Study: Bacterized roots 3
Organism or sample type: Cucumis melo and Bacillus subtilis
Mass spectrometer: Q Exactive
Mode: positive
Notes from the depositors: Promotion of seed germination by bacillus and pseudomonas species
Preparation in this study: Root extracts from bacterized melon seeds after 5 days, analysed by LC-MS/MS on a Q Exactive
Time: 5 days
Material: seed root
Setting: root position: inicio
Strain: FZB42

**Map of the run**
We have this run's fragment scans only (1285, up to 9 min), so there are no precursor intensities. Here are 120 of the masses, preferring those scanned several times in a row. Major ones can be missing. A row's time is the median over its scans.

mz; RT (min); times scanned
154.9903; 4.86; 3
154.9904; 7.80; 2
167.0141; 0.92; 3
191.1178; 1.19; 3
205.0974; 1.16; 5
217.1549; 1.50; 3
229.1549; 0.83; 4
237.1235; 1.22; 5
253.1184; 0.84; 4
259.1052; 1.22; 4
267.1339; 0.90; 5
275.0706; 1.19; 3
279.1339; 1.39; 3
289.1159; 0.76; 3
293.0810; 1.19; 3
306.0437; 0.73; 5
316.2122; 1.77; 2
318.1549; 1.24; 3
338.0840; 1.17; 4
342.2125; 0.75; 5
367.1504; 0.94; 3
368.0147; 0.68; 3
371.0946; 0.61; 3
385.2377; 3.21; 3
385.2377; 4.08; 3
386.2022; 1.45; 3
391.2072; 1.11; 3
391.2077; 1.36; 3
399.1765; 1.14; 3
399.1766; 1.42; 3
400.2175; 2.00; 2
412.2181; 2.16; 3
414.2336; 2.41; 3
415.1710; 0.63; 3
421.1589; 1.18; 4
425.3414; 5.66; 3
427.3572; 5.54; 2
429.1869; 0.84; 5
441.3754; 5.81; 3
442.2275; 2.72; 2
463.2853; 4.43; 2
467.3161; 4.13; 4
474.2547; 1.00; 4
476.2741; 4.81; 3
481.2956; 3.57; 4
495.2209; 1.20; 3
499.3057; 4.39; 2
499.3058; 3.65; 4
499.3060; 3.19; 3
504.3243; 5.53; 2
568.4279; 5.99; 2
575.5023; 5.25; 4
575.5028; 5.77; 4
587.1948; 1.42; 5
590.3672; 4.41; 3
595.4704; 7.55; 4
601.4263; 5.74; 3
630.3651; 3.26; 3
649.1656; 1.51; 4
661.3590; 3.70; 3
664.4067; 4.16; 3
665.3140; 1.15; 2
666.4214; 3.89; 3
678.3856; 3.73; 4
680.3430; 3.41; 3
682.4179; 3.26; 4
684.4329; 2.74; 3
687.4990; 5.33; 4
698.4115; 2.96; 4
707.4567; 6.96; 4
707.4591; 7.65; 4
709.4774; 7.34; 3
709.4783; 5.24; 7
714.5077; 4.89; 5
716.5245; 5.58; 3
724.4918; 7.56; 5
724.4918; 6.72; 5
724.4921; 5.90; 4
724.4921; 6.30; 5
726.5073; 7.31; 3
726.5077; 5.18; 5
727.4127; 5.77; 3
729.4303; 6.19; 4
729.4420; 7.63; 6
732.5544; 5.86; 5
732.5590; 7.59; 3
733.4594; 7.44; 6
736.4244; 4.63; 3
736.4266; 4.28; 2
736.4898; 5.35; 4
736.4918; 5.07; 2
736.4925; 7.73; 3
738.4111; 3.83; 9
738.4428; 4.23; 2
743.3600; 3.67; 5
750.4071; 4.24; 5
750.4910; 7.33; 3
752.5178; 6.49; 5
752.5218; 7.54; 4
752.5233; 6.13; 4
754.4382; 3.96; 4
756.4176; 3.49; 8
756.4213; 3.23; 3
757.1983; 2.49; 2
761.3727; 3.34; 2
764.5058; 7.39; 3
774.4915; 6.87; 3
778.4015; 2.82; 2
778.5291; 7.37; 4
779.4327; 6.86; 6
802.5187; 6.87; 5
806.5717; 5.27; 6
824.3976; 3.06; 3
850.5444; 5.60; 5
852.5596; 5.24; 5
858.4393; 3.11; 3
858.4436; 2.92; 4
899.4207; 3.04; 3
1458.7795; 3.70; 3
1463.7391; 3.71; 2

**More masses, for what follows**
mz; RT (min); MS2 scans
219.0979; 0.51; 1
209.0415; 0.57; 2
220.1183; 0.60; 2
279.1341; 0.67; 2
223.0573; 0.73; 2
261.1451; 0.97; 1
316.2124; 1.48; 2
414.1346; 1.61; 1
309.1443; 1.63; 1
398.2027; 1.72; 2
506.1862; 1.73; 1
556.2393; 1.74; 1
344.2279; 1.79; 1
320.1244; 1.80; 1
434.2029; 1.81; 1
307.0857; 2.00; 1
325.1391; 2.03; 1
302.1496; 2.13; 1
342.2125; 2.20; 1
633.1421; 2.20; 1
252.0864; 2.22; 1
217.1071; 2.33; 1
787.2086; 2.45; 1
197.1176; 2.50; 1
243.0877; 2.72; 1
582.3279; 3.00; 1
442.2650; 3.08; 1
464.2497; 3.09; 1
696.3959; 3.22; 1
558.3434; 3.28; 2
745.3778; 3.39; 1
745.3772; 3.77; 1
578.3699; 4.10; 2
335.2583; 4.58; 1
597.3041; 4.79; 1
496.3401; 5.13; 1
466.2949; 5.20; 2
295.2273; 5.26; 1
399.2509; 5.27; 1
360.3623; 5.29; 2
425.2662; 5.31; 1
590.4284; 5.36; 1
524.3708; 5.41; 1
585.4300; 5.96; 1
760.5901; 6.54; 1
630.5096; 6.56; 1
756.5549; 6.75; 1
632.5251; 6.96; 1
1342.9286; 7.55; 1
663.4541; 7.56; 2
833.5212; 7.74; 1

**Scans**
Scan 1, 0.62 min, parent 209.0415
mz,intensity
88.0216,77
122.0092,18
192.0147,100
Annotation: [M+H]+ of C6H12N2O2S2, probably 2-amino-3-(dimethylcarbamothioylsulfanyl)propanoic acid, CN(C)C(=S)SCC(N)C(=O)O. (p = 0.75). Likely class: Carboxylic acids and derivatives.
Annotated peaks:
192.0147 C6H10NO2S2+ (loss of NH3)
122.0092 C3H8NS2+ (loss of C3H5NO2)
88.0216 C3H6NS+
Possible structures for C6H12N2O2S2 [M+H]+ (probability):
2-amino-3-(dimethylcarbamothioylsulfanyl)propanoic acid, CN(C)C(=S)SCC(N)C(=O)O, p=75%
something else, p=25%

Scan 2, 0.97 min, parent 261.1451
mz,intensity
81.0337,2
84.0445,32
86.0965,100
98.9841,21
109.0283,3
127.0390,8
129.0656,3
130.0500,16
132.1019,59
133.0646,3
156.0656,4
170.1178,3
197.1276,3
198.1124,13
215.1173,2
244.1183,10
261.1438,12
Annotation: [M+H]+, C11H20N2O5, CC(C)CC(N=C(O)CCC(N)C(=O)O)C(=O)O, gamma-Glutamylleucine [level 2] Regioisomers cannot be ruled out by MS2. Compound class: Organic acids and derivatives / Carboxylic acids and derivatives.
Annotated peaks:
261.1438 precursor
244.1183 C11H18NO5+ (loss of NH3)
198.1124 C10H16NO3+ (loss of CH5NO2)
170.1178 C9H16NO2+ (loss of C2H5NO3)
132.1019 C6H14NO2+
130.0500 C5H8NO3+
86.0965 C5H12N+
84.0445 C4H6NO+

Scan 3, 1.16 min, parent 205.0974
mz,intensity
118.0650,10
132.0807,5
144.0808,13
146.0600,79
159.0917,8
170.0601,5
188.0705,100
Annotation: Tryptophan, C11H12N2O2, [M+H]+, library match (level 2). SMILES NC(Cc1c[nH]c2ccccc12)C(=O)O The spectrum does not separate it from O=C(O)CNCc1c[nH]c2ccccc12.
Annotated peaks:
188.0705 C11H10NO2+ (loss of NH3)
170.0601 C11H8NO+ (loss of H2O + NH3)
159.0917 C10H11N2+ (loss of CH2O2)
146.0600 C9H8NO+ (loss of C2H5NO)
144.0808 C10H10N+ (loss of CH3NO2)
132.0807 C9H10N+ (loss of C2H3NO2)
118.0650 C8H8N+ (loss of C3H5NO2)

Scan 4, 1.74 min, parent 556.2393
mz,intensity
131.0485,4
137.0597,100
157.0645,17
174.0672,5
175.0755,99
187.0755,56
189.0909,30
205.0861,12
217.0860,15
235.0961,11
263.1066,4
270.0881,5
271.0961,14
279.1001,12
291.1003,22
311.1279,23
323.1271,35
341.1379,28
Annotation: [M+NH4]+ of C26H34O12; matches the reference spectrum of COc1cc(C(O)C2COC(c3ccc(OC4OC(CO)C(O)C(O)C4O)c(OC)c3)C2CO)ccc1O. Stereochemistry is not determined.
Annotated peaks:
291.1003 C19H15O3+
271.0961 C16H15O4+
217.0860 C13H13O3+
205.0861 C12H13O3+
189.0909 C12H13O2+
187.0755 C12H11O2+
175.0755 C11H11O2+
157.0645 C11H9O+
137.0597 C8H9O2+

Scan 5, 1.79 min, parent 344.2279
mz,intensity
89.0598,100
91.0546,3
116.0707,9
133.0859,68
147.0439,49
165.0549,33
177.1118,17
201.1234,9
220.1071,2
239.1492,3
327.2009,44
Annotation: Best structure, with high confidence: heptaethylene glycol, OCCOCCOCCOCCOCCOCCOCCO (C14H30O8, [M+NH4]+). (p = 0.91). Likely class: Organooxygen compounds.
Annotated peaks:
327.2009 C14H31O8+ (loss of NH3)
177.1118 C8H17O4+ (*CCOCCOCCOCCO)
165.0549 C9H9O3+
147.0439 C9H7O2+
133.0859 C6H13O3+ (*CCOCCOCCO)
89.0598 C4H9O2+ (*CCOCCO)
Possible structures for C14H30O8 [M+NH4]+ (probability):
heptaethylene glycol, OCCOCCOCCOCCOCCOCCOCCO, p=91%
something else, p=9%

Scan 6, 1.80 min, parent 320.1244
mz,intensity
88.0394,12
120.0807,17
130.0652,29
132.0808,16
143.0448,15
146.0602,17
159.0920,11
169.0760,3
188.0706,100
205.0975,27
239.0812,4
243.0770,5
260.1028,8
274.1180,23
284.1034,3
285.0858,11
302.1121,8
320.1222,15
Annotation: [M+H]+ of C15H17N3O5; a weak lead is aspartyltryptophan, NC(CC(=O)O)C(=O)NC(Cc1c[nH]c2ccccc12)C(=O)O or something close to it. (p = 0.55). Likely class: Carboxylic acids and derivatives.
Annotated peaks:
320.1222 precursor
285.0858 C15H13N2O4+ (loss of H2O + NH3)
274.1180 C14H16N3O3+ (loss of CH2O2)
260.1028 C13H14N3O3+ (loss of C2H4O2)
243.0770 C13H11N2O3+ (loss of C2H7NO2)
239.0812 C14H11N2O2+
205.0975 C11H13N2O2+
188.0706 C11H10NO2+
159.0920 C10H11N2+
146.0602 C9H8NO+
143.0448 C5H7N2O3+
132.0808 C9H10N+
130.0652 C9H8N+
120.0807 C8H10N+
88.0394 C3H6NO2+

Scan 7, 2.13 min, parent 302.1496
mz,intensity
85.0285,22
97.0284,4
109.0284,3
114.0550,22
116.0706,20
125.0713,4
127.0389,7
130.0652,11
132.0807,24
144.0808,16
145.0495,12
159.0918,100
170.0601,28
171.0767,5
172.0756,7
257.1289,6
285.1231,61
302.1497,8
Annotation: Formula C16H19N3O3, ion [M+H]+. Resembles trp-pro (c1[nH]c2ccccc2c1CC(N)C(=O)N1CCCC1C(=O)O) but not peak for peak; possibly an isomer.
Annotated peaks:
302.1497 precursor
285.1231 C16H17N2O3+ (loss of NH3)
257.1289 C15H17N2O2+ (loss of CH3NO)
170.0601 C11H8NO+
159.0918 C10H11N2+
144.0808 C10H10N+
132.0807 C9H10N+

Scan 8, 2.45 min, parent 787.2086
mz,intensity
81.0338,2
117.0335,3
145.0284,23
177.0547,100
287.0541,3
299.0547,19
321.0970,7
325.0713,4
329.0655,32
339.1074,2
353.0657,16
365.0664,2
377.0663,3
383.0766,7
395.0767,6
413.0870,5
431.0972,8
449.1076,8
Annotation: COc1cc(C=CC(=O)OCC2OC(OC3C(c4c(O)cc5oc(-c6ccc(O)c(O)c6)cc(=O)c5c4O)OC(CO)C(O)C3O)C(O)C(O)C2O)ccc1O or a close isomer (C37H38O19, [M+H]+). (p = 0.99). Likely class: Flavonoids.
Annotated peaks:
449.1076 C21H21O11+
431.0972 C21H19O10+
413.0870 C21H17O9+
395.0767 C21H15O8+
383.0766 C20H15O8+
353.0657 C19H13O7+
329.0655 C17H13O7+
321.0970 C16H17O7+
299.0547 C16H11O6+
177.0547 C10H9O3+
145.0284 C9H5O2+
Possible structures for C37H38O19 [M+H]+ (probability):
COc1cc(C=CC(=O)OCC2OC(OC3C(c4c(O)cc5oc(-c6ccc(O)c(O)c6)cc(=O)c5c4O)OC(CO)C(O)C3O)C(O)C(O)C2O)ccc1O, p=19%
7-O-(6-feruoylglucosyl)isoorientin, COc1cc(C=CC(=O)OCC2OC(Oc3cc4oc(-c5ccc(O)c(O)c5)cc(=O)c4c(O)c3C3OC(CO)C(O)C(O)C3O)C(O)C(O)C2O)ccc1O, p=8%
something else, p=73%

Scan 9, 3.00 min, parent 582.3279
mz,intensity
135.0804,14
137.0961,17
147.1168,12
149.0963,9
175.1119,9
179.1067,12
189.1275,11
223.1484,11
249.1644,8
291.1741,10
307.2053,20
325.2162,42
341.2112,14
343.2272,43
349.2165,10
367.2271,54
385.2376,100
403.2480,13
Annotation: [M+NH4]+ of C30H44O10; a weak lead is CC(=O)C1C(O)CC2(C)C3CC=C4C(CC(OC5OC(CO)C(O)C(O)C5O)C(=O)C4(C)C)C3(C)C(=O)CC12C or something close to it. (p = 0.51). Likely class: Steroids and steroid derivatives.
Annotated peaks:
403.2480 C24H35O5+
385.2376 C24H33O4+
343.2272 C22H31O3+
341.2112 C22H29O3+
325.2162 C22H29O2+
307.2053 C22H27O+
291.1741 C21H23O+
249.1644 C19H21+
223.1484 C17H19+
189.1275 C13H17O+
179.1067 C11H15O2+
175.1119 C12H15O+
149.0963 C10H13O+
147.1168 C11H15+
137.0961 C9H13O+
135.0804 C9H11O+
Possible structures for C30H44O10 [M+NH4]+ (probability):
CC(=O)C1C(O)CC2(C)C3CC=C4C(CC(OC5OC(CO)C(O)C(O)C5O)C(=O)C4(C)C)C3(C)C(=O)CC12C, p=39%
something else, p=61%

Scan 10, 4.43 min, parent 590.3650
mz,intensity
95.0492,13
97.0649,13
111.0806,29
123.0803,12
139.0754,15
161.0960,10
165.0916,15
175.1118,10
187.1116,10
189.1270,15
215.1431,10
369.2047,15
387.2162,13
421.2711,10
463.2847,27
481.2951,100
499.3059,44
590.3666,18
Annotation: Tentatively CCC(=O)OC(C)(C)C=CC(=O)C(C)(O)C1C(O)CC2(C)C3CC=C4C(CC(O)C(=O)C4(C)C)C3(C)C(=O)CC12C (C33H48O8, [M+NH4]+). (p = 0.62). Likely class: Steroids and steroid derivatives.
Annotated peaks:
590.3666 precursor
499.3059 C30H43O6+ (loss of C3H9NO2)
481.2951 C30H41O5+
463.2847 C30H39O4+
387.2162 C23H31O5+
369.2047 C23H29O4+
215.1431 C15H19O+
189.1270 C13H17O+
187.1116 C13H15O+
175.1118 C12H15O+
165.0916 C10H13O2+
161.0960 C11H13O+
139.0754 C8H11O2+
123.0803 C8H11O+
111.0806 C7H11O+
97.0649 C6H9O+
95.0492 C6H7O+
Possible structures for C33H48O8 [M+NH4]+ (probability):
CCC(=O)OC(C)(C)C=CC(=O)C(C)(O)C1C(O)CC2(C)C3CC=C4C(CC(O)C(=O)C4(C)C)C3(C)C(=O)CC12C, p=62%
something else, p=38%

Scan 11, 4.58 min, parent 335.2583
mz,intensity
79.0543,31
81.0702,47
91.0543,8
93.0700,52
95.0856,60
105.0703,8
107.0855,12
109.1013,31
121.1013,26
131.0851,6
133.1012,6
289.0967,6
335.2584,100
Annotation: Tentatively the lipid MG 18:3 (C21H36O4, [M+H-H2O]+). (p = 0.66).
Annotated peaks:
335.2584 precursor
133.1012 C10H13+
131.0851 C10H11+
121.1013 C9H13+
109.1013 C8H13+
107.0855 C8H11+
105.0703 C8H9+
95.0856 C7H11+
93.0700 C7H9+
91.0543 C7H7+
81.0702 C6H9+
79.0543 C6H7+

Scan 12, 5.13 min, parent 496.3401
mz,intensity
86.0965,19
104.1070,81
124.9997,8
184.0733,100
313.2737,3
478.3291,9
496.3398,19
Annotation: Fragments are those of a lysophosphatidylcholine. Mass fits LPC 16:0, C24H50NO7P, as [M+H]+. The spectrum gives chain length, not branching or attachment site.
Annotated peaks:
496.3398 precursor
478.3291 C24H49NO6P+ (loss of H2O)
184.0733 C5H15NO4P+
124.9997 C2H6O4P+
104.1070 C5H14NO+
86.0965 C5H12N+

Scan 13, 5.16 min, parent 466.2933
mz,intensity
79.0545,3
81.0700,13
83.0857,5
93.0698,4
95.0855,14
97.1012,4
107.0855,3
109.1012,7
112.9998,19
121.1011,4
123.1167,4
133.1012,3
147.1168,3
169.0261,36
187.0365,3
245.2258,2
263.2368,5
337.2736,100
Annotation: [M+NH4]+ of C22H41O7P; a weak lead is CCCCCC=CCC=CCCCCCCCC(=O)OCC(O)COP(=O)(O)OC or something close to it. (p = 0.52).
Annotated peaks:
337.2736 C21H37O3+
263.2368 C18H31O+
169.0261 C4H10O5P+
112.9998 CH6O4P+
109.1012 C8H13+
95.0855 C7H11+
83.0857 C6H11+
81.0700 C6H9+

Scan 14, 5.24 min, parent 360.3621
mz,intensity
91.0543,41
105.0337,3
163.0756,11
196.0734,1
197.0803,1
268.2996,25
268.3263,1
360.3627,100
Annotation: Cetalkonium, CCCCCCCCCCCCCCCC[N+](C)(C)Cc1ccccc1 or a close isomer (C25H46N, [M]+). (p = 0.96). Likely class: Benzene and substituted derivatives.
Annotated peaks:
360.3627 precursor
268.2996 C18H38N+ (loss of C7H8)
91.0543 C7H7+

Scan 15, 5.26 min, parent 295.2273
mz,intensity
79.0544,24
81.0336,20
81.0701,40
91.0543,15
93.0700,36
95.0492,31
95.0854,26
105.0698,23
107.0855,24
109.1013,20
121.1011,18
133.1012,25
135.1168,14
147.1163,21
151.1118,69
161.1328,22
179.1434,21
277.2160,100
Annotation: Tentatively the lipid FA 18:3;O (C18H30O3, [M+H]+). (p = 0.55).
Annotated peaks:
277.2160 C18H29O2+ (loss of H2O)
179.1434 C12H19O+
161.1328 C12H17+
151.1118 C10H15O+
147.1163 C11H15+
135.1168 C10H15+
133.1012 C10H13+
121.1011 C9H13+
109.1013 C8H13+
107.0855 C8H11+
105.0698 C8H9+
95.0854 C7H11+
95.0492 C6H7O+
93.0700 C7H9+
91.0543 C7H7+
81.0701 C6H9+
81.0336 C5H5O+
79.0544 C6H7+

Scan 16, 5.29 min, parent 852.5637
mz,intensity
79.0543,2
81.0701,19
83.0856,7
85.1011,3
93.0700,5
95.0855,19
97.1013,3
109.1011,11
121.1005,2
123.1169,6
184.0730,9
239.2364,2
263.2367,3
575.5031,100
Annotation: PI 34:2, C43H79O13P, [M+NH4]+; phosphatidylinositol by its class-specific fragments.
Annotated peaks:
575.5031 C37H67O4+
123.1169 C9H15+
109.1011 C8H13+
95.0855 C7H11+
93.0700 C7H9+
83.0856 C6H11+
81.0701 C6H9+

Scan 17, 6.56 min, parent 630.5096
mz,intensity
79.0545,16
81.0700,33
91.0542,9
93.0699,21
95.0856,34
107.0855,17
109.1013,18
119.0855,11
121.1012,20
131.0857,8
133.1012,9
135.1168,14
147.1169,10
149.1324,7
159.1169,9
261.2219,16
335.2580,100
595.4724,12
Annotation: [M+NH4]+ of DG 18:3_18:3, C39H64O5 (rule-based lipid annotation). Double-bond positions are not determined.
Annotated peaks:
595.4724 C39H63O4+ (loss of H2O + NH3)
335.2580 C21H35O3+
261.2219 C18H29O+
159.1169 C12H15+
149.1324 C11H17+
147.1169 C11H15+
135.1168 C10H15+
133.1012 C10H13+
131.0857 C10H11+
121.1012 C9H13+
119.0855 C9H11+
109.1013 C8H13+
107.0855 C8H11+
95.0856 C7H11+
93.0699 C7H9+
91.0542 C7H7+
81.0700 C6H9+
79.0545 C6H7+

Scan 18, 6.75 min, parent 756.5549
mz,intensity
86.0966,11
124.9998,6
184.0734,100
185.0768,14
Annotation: Fragments are those of a phosphatidylcholine. Mass fits PC 34:3, C42H78NO8P, as [M+H]+. Sum composition; the individual chains are not resolved.
Annotated peaks:
184.0734 C5H15NO4P+
124.9998 C2H6O4P+
86.0966 C5H12N+

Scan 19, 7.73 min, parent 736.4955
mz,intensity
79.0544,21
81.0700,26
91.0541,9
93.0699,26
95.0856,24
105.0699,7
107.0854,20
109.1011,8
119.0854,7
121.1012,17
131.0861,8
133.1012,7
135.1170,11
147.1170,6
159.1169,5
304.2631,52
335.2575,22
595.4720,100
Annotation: Fragments are those of a phosphatidylethanolamine. Mass fits PE 36:6, C41H70NO8P, as [M+H]+. Sum composition; the individual chains are not resolved.
Annotated peaks:
595.4720 C39H63O4+
335.2575 C21H35O3+
304.2631 C20H34NO+
159.1169 C12H15+
147.1170 C11H15+
135.1170 C10H15+
133.1012 C10H13+
131.0861 C10H11+
121.1012 C9H13+
119.0854 C9H11+
109.1011 C8H13+
107.0854 C8H11+
105.0699 C8H9+
95.0856 C7H11+
93.0699 C7H9+
91.0541 C7H7+
81.0700 C6H9+
79.0544 C6H7+

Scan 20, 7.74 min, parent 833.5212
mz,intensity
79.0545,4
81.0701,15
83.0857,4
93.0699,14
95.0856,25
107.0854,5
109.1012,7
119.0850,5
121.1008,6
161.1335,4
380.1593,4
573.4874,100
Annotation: Tentatively the lipid PI 34:3 (C43H77O13P, [M+H]+). (p = 0.52).
Annotated peaks:
573.4874 C37H65O4+
121.1008 C9H13+
119.0850 C9H11+
109.1012 C8H13+
107.0854 C8H11+
95.0856 C7H11+
93.0699 C7H9+
83.0857 C6H11+
81.0701 C6H9+
79.0545 C6H7+

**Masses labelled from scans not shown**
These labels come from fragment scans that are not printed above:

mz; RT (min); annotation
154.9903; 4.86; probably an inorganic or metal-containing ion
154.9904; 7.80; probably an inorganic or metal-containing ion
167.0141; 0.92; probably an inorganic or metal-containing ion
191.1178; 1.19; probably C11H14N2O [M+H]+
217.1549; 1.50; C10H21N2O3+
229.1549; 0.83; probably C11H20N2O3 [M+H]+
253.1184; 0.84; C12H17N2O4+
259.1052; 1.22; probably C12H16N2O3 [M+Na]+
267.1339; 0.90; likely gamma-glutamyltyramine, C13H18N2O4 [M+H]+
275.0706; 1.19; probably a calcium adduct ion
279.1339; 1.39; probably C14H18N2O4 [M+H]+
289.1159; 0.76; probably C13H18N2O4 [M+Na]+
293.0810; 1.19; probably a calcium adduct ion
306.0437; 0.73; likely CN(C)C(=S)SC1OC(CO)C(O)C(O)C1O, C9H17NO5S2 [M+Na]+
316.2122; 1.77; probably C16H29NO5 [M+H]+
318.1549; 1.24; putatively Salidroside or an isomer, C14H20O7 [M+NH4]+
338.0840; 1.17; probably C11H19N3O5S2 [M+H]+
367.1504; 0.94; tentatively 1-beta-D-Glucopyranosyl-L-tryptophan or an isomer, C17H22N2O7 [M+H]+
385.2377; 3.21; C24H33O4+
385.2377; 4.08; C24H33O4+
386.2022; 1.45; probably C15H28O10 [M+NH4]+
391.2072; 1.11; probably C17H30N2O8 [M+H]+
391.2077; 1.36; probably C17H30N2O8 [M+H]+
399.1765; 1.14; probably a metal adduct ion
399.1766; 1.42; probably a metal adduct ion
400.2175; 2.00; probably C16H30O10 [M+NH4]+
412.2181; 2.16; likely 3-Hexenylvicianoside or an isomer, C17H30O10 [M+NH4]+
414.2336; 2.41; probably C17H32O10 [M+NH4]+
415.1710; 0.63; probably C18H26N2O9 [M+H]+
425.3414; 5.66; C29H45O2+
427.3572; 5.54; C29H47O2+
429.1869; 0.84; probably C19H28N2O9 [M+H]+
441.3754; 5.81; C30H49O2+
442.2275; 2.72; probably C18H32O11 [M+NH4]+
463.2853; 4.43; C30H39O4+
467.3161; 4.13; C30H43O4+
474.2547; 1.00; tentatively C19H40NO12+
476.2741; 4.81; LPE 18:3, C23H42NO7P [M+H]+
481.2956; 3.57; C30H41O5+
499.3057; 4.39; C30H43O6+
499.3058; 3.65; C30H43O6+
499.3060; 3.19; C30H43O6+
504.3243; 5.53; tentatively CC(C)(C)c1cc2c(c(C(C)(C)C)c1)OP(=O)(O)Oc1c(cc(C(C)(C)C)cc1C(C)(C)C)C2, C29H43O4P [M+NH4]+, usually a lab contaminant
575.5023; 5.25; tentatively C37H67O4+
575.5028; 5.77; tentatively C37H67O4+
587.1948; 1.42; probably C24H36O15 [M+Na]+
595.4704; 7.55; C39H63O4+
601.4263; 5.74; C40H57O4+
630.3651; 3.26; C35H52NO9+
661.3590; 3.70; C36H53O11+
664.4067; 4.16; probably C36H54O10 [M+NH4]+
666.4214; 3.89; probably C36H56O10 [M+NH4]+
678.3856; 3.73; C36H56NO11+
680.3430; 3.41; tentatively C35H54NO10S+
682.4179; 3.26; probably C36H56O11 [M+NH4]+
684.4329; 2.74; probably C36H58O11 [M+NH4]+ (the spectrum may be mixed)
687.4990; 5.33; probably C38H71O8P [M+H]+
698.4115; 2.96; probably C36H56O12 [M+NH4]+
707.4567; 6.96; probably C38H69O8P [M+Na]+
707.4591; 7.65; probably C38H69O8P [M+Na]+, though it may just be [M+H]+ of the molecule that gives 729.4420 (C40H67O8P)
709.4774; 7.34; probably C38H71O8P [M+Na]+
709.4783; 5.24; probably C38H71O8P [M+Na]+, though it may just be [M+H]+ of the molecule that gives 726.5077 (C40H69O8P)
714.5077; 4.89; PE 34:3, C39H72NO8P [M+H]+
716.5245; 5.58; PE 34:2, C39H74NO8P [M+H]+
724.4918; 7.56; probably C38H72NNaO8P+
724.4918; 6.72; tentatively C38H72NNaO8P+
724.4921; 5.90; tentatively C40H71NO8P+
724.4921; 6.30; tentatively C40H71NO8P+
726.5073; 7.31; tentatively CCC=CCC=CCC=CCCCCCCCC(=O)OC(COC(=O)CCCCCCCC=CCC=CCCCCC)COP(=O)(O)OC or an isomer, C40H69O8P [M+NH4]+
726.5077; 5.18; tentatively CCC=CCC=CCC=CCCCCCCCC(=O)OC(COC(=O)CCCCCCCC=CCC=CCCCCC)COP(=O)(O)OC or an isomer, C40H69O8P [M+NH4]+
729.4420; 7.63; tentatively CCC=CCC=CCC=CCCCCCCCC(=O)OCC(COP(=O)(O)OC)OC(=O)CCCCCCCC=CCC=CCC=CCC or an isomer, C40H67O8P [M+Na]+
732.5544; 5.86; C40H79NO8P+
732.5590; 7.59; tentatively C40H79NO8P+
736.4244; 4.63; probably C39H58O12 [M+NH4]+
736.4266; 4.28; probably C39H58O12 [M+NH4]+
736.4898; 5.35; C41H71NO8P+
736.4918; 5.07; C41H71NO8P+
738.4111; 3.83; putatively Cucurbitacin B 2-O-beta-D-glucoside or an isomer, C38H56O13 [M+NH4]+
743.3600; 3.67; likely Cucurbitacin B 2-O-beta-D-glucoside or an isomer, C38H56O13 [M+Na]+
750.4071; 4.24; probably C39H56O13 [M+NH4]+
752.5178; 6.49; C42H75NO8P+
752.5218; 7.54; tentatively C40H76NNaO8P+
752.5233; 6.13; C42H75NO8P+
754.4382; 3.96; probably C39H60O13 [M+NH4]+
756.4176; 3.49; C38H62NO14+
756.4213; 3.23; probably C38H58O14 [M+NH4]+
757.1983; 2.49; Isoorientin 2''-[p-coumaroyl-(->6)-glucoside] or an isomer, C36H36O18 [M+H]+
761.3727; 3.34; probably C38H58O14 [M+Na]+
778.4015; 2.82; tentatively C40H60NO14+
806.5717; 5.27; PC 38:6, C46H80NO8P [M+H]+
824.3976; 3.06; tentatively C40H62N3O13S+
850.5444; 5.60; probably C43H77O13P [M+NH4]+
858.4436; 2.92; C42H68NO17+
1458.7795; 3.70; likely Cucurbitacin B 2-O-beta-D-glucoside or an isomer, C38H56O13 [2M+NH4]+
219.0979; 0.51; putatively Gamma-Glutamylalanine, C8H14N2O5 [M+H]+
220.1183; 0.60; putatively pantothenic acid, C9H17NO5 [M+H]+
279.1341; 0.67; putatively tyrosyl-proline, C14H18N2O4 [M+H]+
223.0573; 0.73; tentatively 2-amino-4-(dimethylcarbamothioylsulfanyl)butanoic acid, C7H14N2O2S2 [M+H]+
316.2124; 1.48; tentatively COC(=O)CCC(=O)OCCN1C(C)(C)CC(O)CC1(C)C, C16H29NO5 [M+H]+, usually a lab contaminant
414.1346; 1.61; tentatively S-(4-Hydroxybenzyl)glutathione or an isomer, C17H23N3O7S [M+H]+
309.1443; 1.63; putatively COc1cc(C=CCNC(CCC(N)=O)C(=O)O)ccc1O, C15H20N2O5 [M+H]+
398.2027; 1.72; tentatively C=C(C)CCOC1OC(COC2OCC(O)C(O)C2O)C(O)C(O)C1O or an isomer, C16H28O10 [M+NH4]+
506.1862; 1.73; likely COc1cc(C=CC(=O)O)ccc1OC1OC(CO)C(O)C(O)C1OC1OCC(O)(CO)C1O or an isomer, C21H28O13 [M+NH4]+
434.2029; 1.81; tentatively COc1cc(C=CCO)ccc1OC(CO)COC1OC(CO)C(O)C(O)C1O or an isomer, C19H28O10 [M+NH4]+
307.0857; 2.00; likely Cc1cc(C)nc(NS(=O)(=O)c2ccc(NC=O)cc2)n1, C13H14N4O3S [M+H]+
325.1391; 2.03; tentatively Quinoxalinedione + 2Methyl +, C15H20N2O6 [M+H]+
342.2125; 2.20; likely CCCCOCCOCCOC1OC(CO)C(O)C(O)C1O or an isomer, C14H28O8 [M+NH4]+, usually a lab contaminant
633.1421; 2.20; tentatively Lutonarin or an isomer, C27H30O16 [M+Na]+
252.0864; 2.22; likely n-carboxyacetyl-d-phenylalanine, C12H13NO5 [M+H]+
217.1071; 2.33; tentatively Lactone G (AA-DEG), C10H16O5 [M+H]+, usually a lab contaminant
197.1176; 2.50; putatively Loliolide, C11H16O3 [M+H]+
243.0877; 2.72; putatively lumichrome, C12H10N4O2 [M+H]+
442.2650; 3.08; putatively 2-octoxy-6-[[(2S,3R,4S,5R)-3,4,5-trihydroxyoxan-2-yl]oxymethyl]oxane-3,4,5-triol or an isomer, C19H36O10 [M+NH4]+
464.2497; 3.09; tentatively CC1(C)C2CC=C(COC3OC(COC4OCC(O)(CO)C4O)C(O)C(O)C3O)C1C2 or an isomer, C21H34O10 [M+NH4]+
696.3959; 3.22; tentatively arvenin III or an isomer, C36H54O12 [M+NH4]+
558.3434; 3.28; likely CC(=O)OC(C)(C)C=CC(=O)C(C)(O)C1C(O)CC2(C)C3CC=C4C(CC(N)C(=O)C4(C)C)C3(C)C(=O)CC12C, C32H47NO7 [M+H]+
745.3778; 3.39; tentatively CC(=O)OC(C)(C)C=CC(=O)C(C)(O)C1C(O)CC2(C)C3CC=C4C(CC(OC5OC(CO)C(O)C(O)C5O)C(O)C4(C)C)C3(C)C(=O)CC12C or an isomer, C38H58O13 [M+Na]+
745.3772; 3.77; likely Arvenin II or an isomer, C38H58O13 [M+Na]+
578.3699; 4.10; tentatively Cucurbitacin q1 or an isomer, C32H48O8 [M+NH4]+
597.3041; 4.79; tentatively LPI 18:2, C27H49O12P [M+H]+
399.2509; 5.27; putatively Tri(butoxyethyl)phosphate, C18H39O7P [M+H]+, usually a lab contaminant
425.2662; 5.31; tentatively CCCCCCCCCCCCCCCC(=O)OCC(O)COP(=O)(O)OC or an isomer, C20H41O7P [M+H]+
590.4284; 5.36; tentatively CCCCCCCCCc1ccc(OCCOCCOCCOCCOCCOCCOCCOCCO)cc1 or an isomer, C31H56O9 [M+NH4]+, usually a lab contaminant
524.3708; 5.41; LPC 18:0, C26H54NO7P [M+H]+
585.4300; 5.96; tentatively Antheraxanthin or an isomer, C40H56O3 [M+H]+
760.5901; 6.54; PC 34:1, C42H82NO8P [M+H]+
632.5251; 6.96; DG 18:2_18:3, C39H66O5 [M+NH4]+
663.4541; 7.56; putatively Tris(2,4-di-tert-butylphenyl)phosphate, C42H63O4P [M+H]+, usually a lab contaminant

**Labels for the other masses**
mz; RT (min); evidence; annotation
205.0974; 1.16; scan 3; putatively Tryptophan or an isomer, C11H12N2O2 [M+H]+
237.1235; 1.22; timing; probably [M+H]+ of the molecule that gives 259.1052 (C12H16N2O3)
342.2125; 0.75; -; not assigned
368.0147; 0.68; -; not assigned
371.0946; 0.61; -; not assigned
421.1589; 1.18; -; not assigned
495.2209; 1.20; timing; probably [2M+Na]+ of the molecule that gives 259.1052 (C12H16N2O3)
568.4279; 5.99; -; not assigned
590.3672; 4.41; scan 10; tentatively CCC(=O)OC(C)(C)C=CC(=O)C(C)(O)C1C(O)CC2(C)C3CC=C4C(CC(O)C(=O)C4(C)C)C3(C)C(=O)CC12C, C33H48O8 [M+NH4]+
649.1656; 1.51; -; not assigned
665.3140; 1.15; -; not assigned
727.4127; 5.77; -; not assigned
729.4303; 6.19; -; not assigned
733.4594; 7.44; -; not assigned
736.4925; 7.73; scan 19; PE 36:6, C41H70NO8P [M+H]+
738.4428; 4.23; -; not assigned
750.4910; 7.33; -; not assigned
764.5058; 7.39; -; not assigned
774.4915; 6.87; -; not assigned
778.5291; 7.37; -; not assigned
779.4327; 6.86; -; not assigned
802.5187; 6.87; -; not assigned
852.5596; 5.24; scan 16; PI 34:2, C43H79O13P [M+NH4]+
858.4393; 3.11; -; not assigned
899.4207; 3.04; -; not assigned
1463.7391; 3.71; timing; probably [2M+Na]+ of the molecule that gives 1458.7795 (likely Cucurbitacin B 2-O-beta-D-glucoside or an isomer)
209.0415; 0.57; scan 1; likely 2-amino-3-(dimethylcarbamothioylsulfanyl)propanoic acid, C6H12N2O2S2 [M+H]+
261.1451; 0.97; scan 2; putatively gamma-Glutamylleucine or an isomer, C11H20N2O5 [M+H]+
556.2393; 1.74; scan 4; putatively COc1cc(C(O)C2COC(c3ccc(OC4OC(CO)C(O)C(O)C4O)c(OC)c3)C2CO)ccc1O or an isomer, C26H34O12 [M+NH4]+
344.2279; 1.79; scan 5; heptaethylene glycol, C14H30O8 [M+NH4]+, usually a lab contaminant
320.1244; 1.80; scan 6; tentatively aspartyltryptophan or an isomer, C15H17N3O5 [M+H]+
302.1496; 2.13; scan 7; tentatively trp-pro or an isomer, C16H19N3O3 [M+H]+
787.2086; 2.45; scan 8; COc1cc(C=CC(=O)OCC2OC(OC3C(c4c(O)cc5oc(-c6ccc(O)c(O)c6)cc(=O)c5c4O)OC(CO)C(O)C3O)C(O)C(O)C2O)ccc1O or an isomer, C37H38O19 [M+H]+
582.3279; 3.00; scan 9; tentatively CC(=O)C1C(O)CC2(C)C3CC=C4C(CC(OC5OC(CO)C(O)C(O)C5O)C(=O)C4(C)C)C3(C)C(=O)CC12C or an isomer, C30H44O10 [M+NH4]+
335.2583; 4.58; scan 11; tentatively MG 18:3, C21H36O4 [M+H-H2O]+
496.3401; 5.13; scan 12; LPC 16:0, C24H50NO7P [M+H]+
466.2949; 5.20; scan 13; tentatively CCCCCC=CCC=CCCCCCCCC(=O)OCC(O)COP(=O)(O)OC or an isomer, C22H41O7P [M+NH4]+
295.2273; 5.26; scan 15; tentatively FA 18:3;O, C18H30O3 [M+H]+
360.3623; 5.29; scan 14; Cetalkonium or an isomer, C25H46N [M]+, usually a lab contaminant
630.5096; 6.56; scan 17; DG 18:3_18:3, C39H64O5 [M+NH4]+
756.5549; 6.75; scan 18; PC 34:3, C42H78NO8P [M+H]+
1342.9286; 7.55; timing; probably [2M+NH4]+ of the molecule that gives 663.4541 (putatively Tris(2,4-di-tert-butylphenyl)phosphate), usually a lab contaminant
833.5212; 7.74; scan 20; tentatively PI 34:3, C43H77O13P [M+H]+

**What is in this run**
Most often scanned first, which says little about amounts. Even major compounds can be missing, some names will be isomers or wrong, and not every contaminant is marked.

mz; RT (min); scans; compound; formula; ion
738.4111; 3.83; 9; putatively Cucurbitacin B 2-O-beta-D-glucoside or an isomer; C38H56O13; [M+NH4]+
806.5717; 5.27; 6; PC 38:6; C46H80NO8P; [M+H]+
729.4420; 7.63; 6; tentatively CCC=CCC=CCC=CCCCCCCCC(=O)OCC(COP(=O)(O)OC)OC(=O)CCCCCCCC=CCC=CCC=CCC or an isomer; C40H67O8P; [M+Na]+
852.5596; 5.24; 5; PI 34:2; C43H79O13P; [M+NH4]+
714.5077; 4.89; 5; PE 34:3; C39H72NO8P; [M+H]+
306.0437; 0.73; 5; likely CN(C)C(=S)SC1OC(CO)C(O)C(O)C1O; C9H17NO5S2; [M+Na]+
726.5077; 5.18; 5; tentatively CCC=CCC=CCC=CCCCCCCCC(=O)OC(COC(=O)CCCCCCCC=CCC=CCCCCC)COP(=O)(O)OC or an isomer; C40H69O8P; [M+NH4]+
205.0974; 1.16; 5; putatively Tryptophan or an isomer; C11H12N2O2; [M+H]+
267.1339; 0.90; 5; likely gamma-glutamyltyramine; C13H18N2O4; [M+H]+
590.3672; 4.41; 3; tentatively CCC(=O)OC(C)(C)C=CC(=O)C(C)(O)C1C(O)CC2(C)C3CC=C4C(CC(O)C(=O)C4(C)C)C3(C)C(=O)CC12C; C33H48O8; [M+NH4]+
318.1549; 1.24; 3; putatively Salidroside or an isomer; C14H20O7; [M+NH4]+
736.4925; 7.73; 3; PE 36:6; C41H70NO8P; [M+H]+
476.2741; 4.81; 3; LPE 18:3; C23H42NO7P; [M+H]+
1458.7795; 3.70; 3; likely Cucurbitacin B 2-O-beta-D-glucoside or an isomer; C38H56O13; [2M+NH4]+
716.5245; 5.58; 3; PE 34:2; C39H74NO8P; [M+H]+
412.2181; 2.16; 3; likely 3-Hexenylvicianoside or an isomer; C17H30O10; [M+NH4]+
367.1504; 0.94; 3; tentatively 1-beta-D-Glucopyranosyl-L-tryptophan or an isomer; C17H22N2O7; [M+H]+
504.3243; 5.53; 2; tentatively CC(C)(C)c1cc2c(c(C(C)(C)C)c1)OP(=O)(O)Oc1c(cc(C(C)(C)C)cc1C(C)(C)C)C2, usually a lab contaminant; C29H43O4P; [M+NH4]+
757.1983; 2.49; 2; Isoorientin 2''-[p-coumaroyl-(->6)-glucoside] or an isomer; C36H36O18; [M+H]+
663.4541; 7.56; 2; putatively Tris(2,4-di-tert-butylphenyl)phosphate, usually a lab contaminant; C42H63O4P; [M+H]+
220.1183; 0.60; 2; putatively pantothenic acid; C9H17NO5; [M+H]+
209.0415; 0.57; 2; likely 2-amino-3-(dimethylcarbamothioylsulfanyl)propanoic acid; C6H12N2O2S2; [M+H]+
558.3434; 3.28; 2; likely CC(=O)OC(C)(C)C=CC(=O)C(C)(O)C1C(O)CC2(C)C3CC=C4C(CC(N)C(=O)C4(C)C)C3(C)C(=O)CC12C; C32H47NO7; [M+H]+
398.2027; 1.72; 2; tentatively C=C(C)CCOC1OC(COC2OCC(O)C(O)C2O)C(O)C(O)C1O or an isomer; C16H28O10; [M+NH4]+
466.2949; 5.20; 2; tentatively CCCCCC=CCC=CCCCCCCCC(=O)OCC(O)COP(=O)(O)OC or an isomer; C22H41O7P; [M+NH4]+
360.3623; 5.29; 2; Cetalkonium or an isomer, usually a lab contaminant; C25H46N; [M]+
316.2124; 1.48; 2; tentatively COC(=O)CCC(=O)OCCN1C(C)(C)CC(O)CC1(C)C, usually a lab contaminant; C16H29NO5; [M+H]+
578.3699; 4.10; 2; tentatively Cucurbitacin q1 or an isomer; C32H48O8; [M+NH4]+
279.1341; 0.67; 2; putatively tyrosyl-proline; C14H18N2O4; [M+H]+
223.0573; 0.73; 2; tentatively 2-amino-4-(dimethylcarbamothioylsulfanyl)butanoic acid; C7H14N2O2S2; [M+H]+
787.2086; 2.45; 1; COc1cc(C=CC(=O)OCC2OC(OC3C(c4c(O)cc5oc(-c6ccc(O)c(O)c6)cc(=O)c5c4O)OC(CO)C(O)C3O)C(O)C(O)C2O)ccc1O or an isomer; C37H38O19; [M+H]+
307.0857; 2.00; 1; likely Cc1cc(C)nc(NS(=O)(=O)c2ccc(NC=O)cc2)n1; C13H14N4O3S; [M+H]+
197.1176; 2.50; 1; putatively Loliolide; C11H16O3; [M+H]+
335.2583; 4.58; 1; tentatively MG 18:3; C21H36O4; [M+H-H2O]+
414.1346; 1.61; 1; tentatively S-(4-Hydroxybenzyl)glutathione or an isomer; C17H23N3O7S; [M+H]+
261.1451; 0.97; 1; putatively gamma-Glutamylleucine or an isomer; C11H20N2O5; [M+H]+
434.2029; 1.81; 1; tentatively COc1cc(C=CCO)ccc1OC(CO)COC1OC(CO)C(O)C(O)C1O or an isomer; C19H28O10; [M+NH4]+
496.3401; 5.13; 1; LPC 16:0; C24H50NO7P; [M+H]+
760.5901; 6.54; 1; PC 34:1; C42H82NO8P; [M+H]+
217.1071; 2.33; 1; tentatively Lactone G (AA-DEG), usually a lab contaminant; C10H16O5; [M+H]+
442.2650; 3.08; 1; putatively 2-octoxy-6-[[(2S,3R,4S,5R)-3,4,5-trihydroxyoxan-2-yl]oxymethyl]oxane-3,4,5-triol or an isomer; C19H36O10; [M+NH4]+
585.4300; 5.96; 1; tentatively Antheraxanthin or an isomer; C40H56O3; [M+H]+
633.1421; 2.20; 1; tentatively Lutonarin or an isomer; C27H30O16; [M+Na]+
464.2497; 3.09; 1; tentatively CC1(C)C2CC=C(COC3OC(COC4OCC(O)(CO)C4O)C(O)C(O)C3O)C1C2 or an isomer; C21H34O10; [M+NH4]+
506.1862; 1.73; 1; likely COc1cc(C=CC(=O)O)ccc1OC1OC(CO)C(O)C(O)C1OC1OCC(O)(CO)C1O or an isomer; C21H28O13; [M+NH4]+
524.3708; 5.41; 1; LPC 18:0; C26H54NO7P; [M+H]+
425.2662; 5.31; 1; tentatively CCCCCCCCCCCCCCCC(=O)OCC(O)COP(=O)(O)OC or an isomer; C20H41O7P; [M+H]+
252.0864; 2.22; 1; likely n-carboxyacetyl-d-phenylalanine; C12H13NO5; [M+H]+
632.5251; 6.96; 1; DG 18:2_18:3; C39H66O5; [M+NH4]+
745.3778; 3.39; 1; tentatively CC(=O)OC(C)(C)C=CC(=O)C(C)(O)C1C(O)CC2(C)C3CC=C4C(CC(OC5OC(CO)C(O)C(O)C5O)C(O)C4(C)C)C3(C)C(=O)CC12C or an isomer; C38H58O13; [M+Na]+
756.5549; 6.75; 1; PC 34:3; C42H78NO8P; [M+H]+
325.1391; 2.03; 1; tentatively Quinoxalinedione + 2Methyl +; C15H20N2O6; [M+H]+
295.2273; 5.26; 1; tentatively FA 18:3;O; C18H30O3; [M+H]+
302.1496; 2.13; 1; tentatively trp-pro or an isomer; C16H19N3O3; [M+H]+
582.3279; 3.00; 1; tentatively CC(=O)C1C(O)CC2(C)C3CC=C4C(CC(OC5OC(CO)C(O)C(O)C5O)C(=O)C4(C)C)C3(C)C(=O)CC12C or an isomer; C30H44O10; [M+NH4]+
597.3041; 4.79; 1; tentatively LPI 18:2; C27H49O12P; [M+H]+
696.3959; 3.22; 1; tentatively arvenin III or an isomer; C36H54O12; [M+NH4]+
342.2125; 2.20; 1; likely CCCCOCCOCCOC1OC(CO)C(O)C(O)C1O or an isomer, usually a lab contaminant; C14H28O8; [M+NH4]+
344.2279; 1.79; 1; heptaethylene glycol, usually a lab contaminant; C14H30O8; [M+NH4]+
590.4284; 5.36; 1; tentatively CCCCCCCCCc1ccc(OCCOCCOCCOCCOCCOCCOCCOCCO)cc1 or an isomer, usually a lab contaminant; C31H56O9; [M+NH4]+
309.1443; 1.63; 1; putatively COc1cc(C=CCNC(CCC(N)=O)C(=O)O)ccc1O; C15H20N2O5; [M+H]+
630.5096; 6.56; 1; DG 18:3_18:3; C39H64O5; [M+NH4]+
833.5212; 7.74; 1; tentatively PI 34:3; C43H77O13P; [M+H]+
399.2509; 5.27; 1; putatively Tri(butoxyethyl)phosphate, usually a lab contaminant; C18H39O7P; [M+H]+
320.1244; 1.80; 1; tentatively aspartyltryptophan or an isomer; C15H17N3O5; [M+H]+
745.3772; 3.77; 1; likely Arvenin II or an isomer; C38H58O13; [M+Na]+
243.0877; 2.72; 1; putatively lumichrome; C12H10N4O2; [M+H]+
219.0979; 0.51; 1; putatively Gamma-Glutamylalanine; C8H14N2O5; [M+H]+
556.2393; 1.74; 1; putatively COc1cc(C(O)C2COC(c3ccc(OC4OC(CO)C(O)C(O)C4O)c(OC)c3)C2CO)ccc1O or an isomer; C26H34O12; [M+NH4]+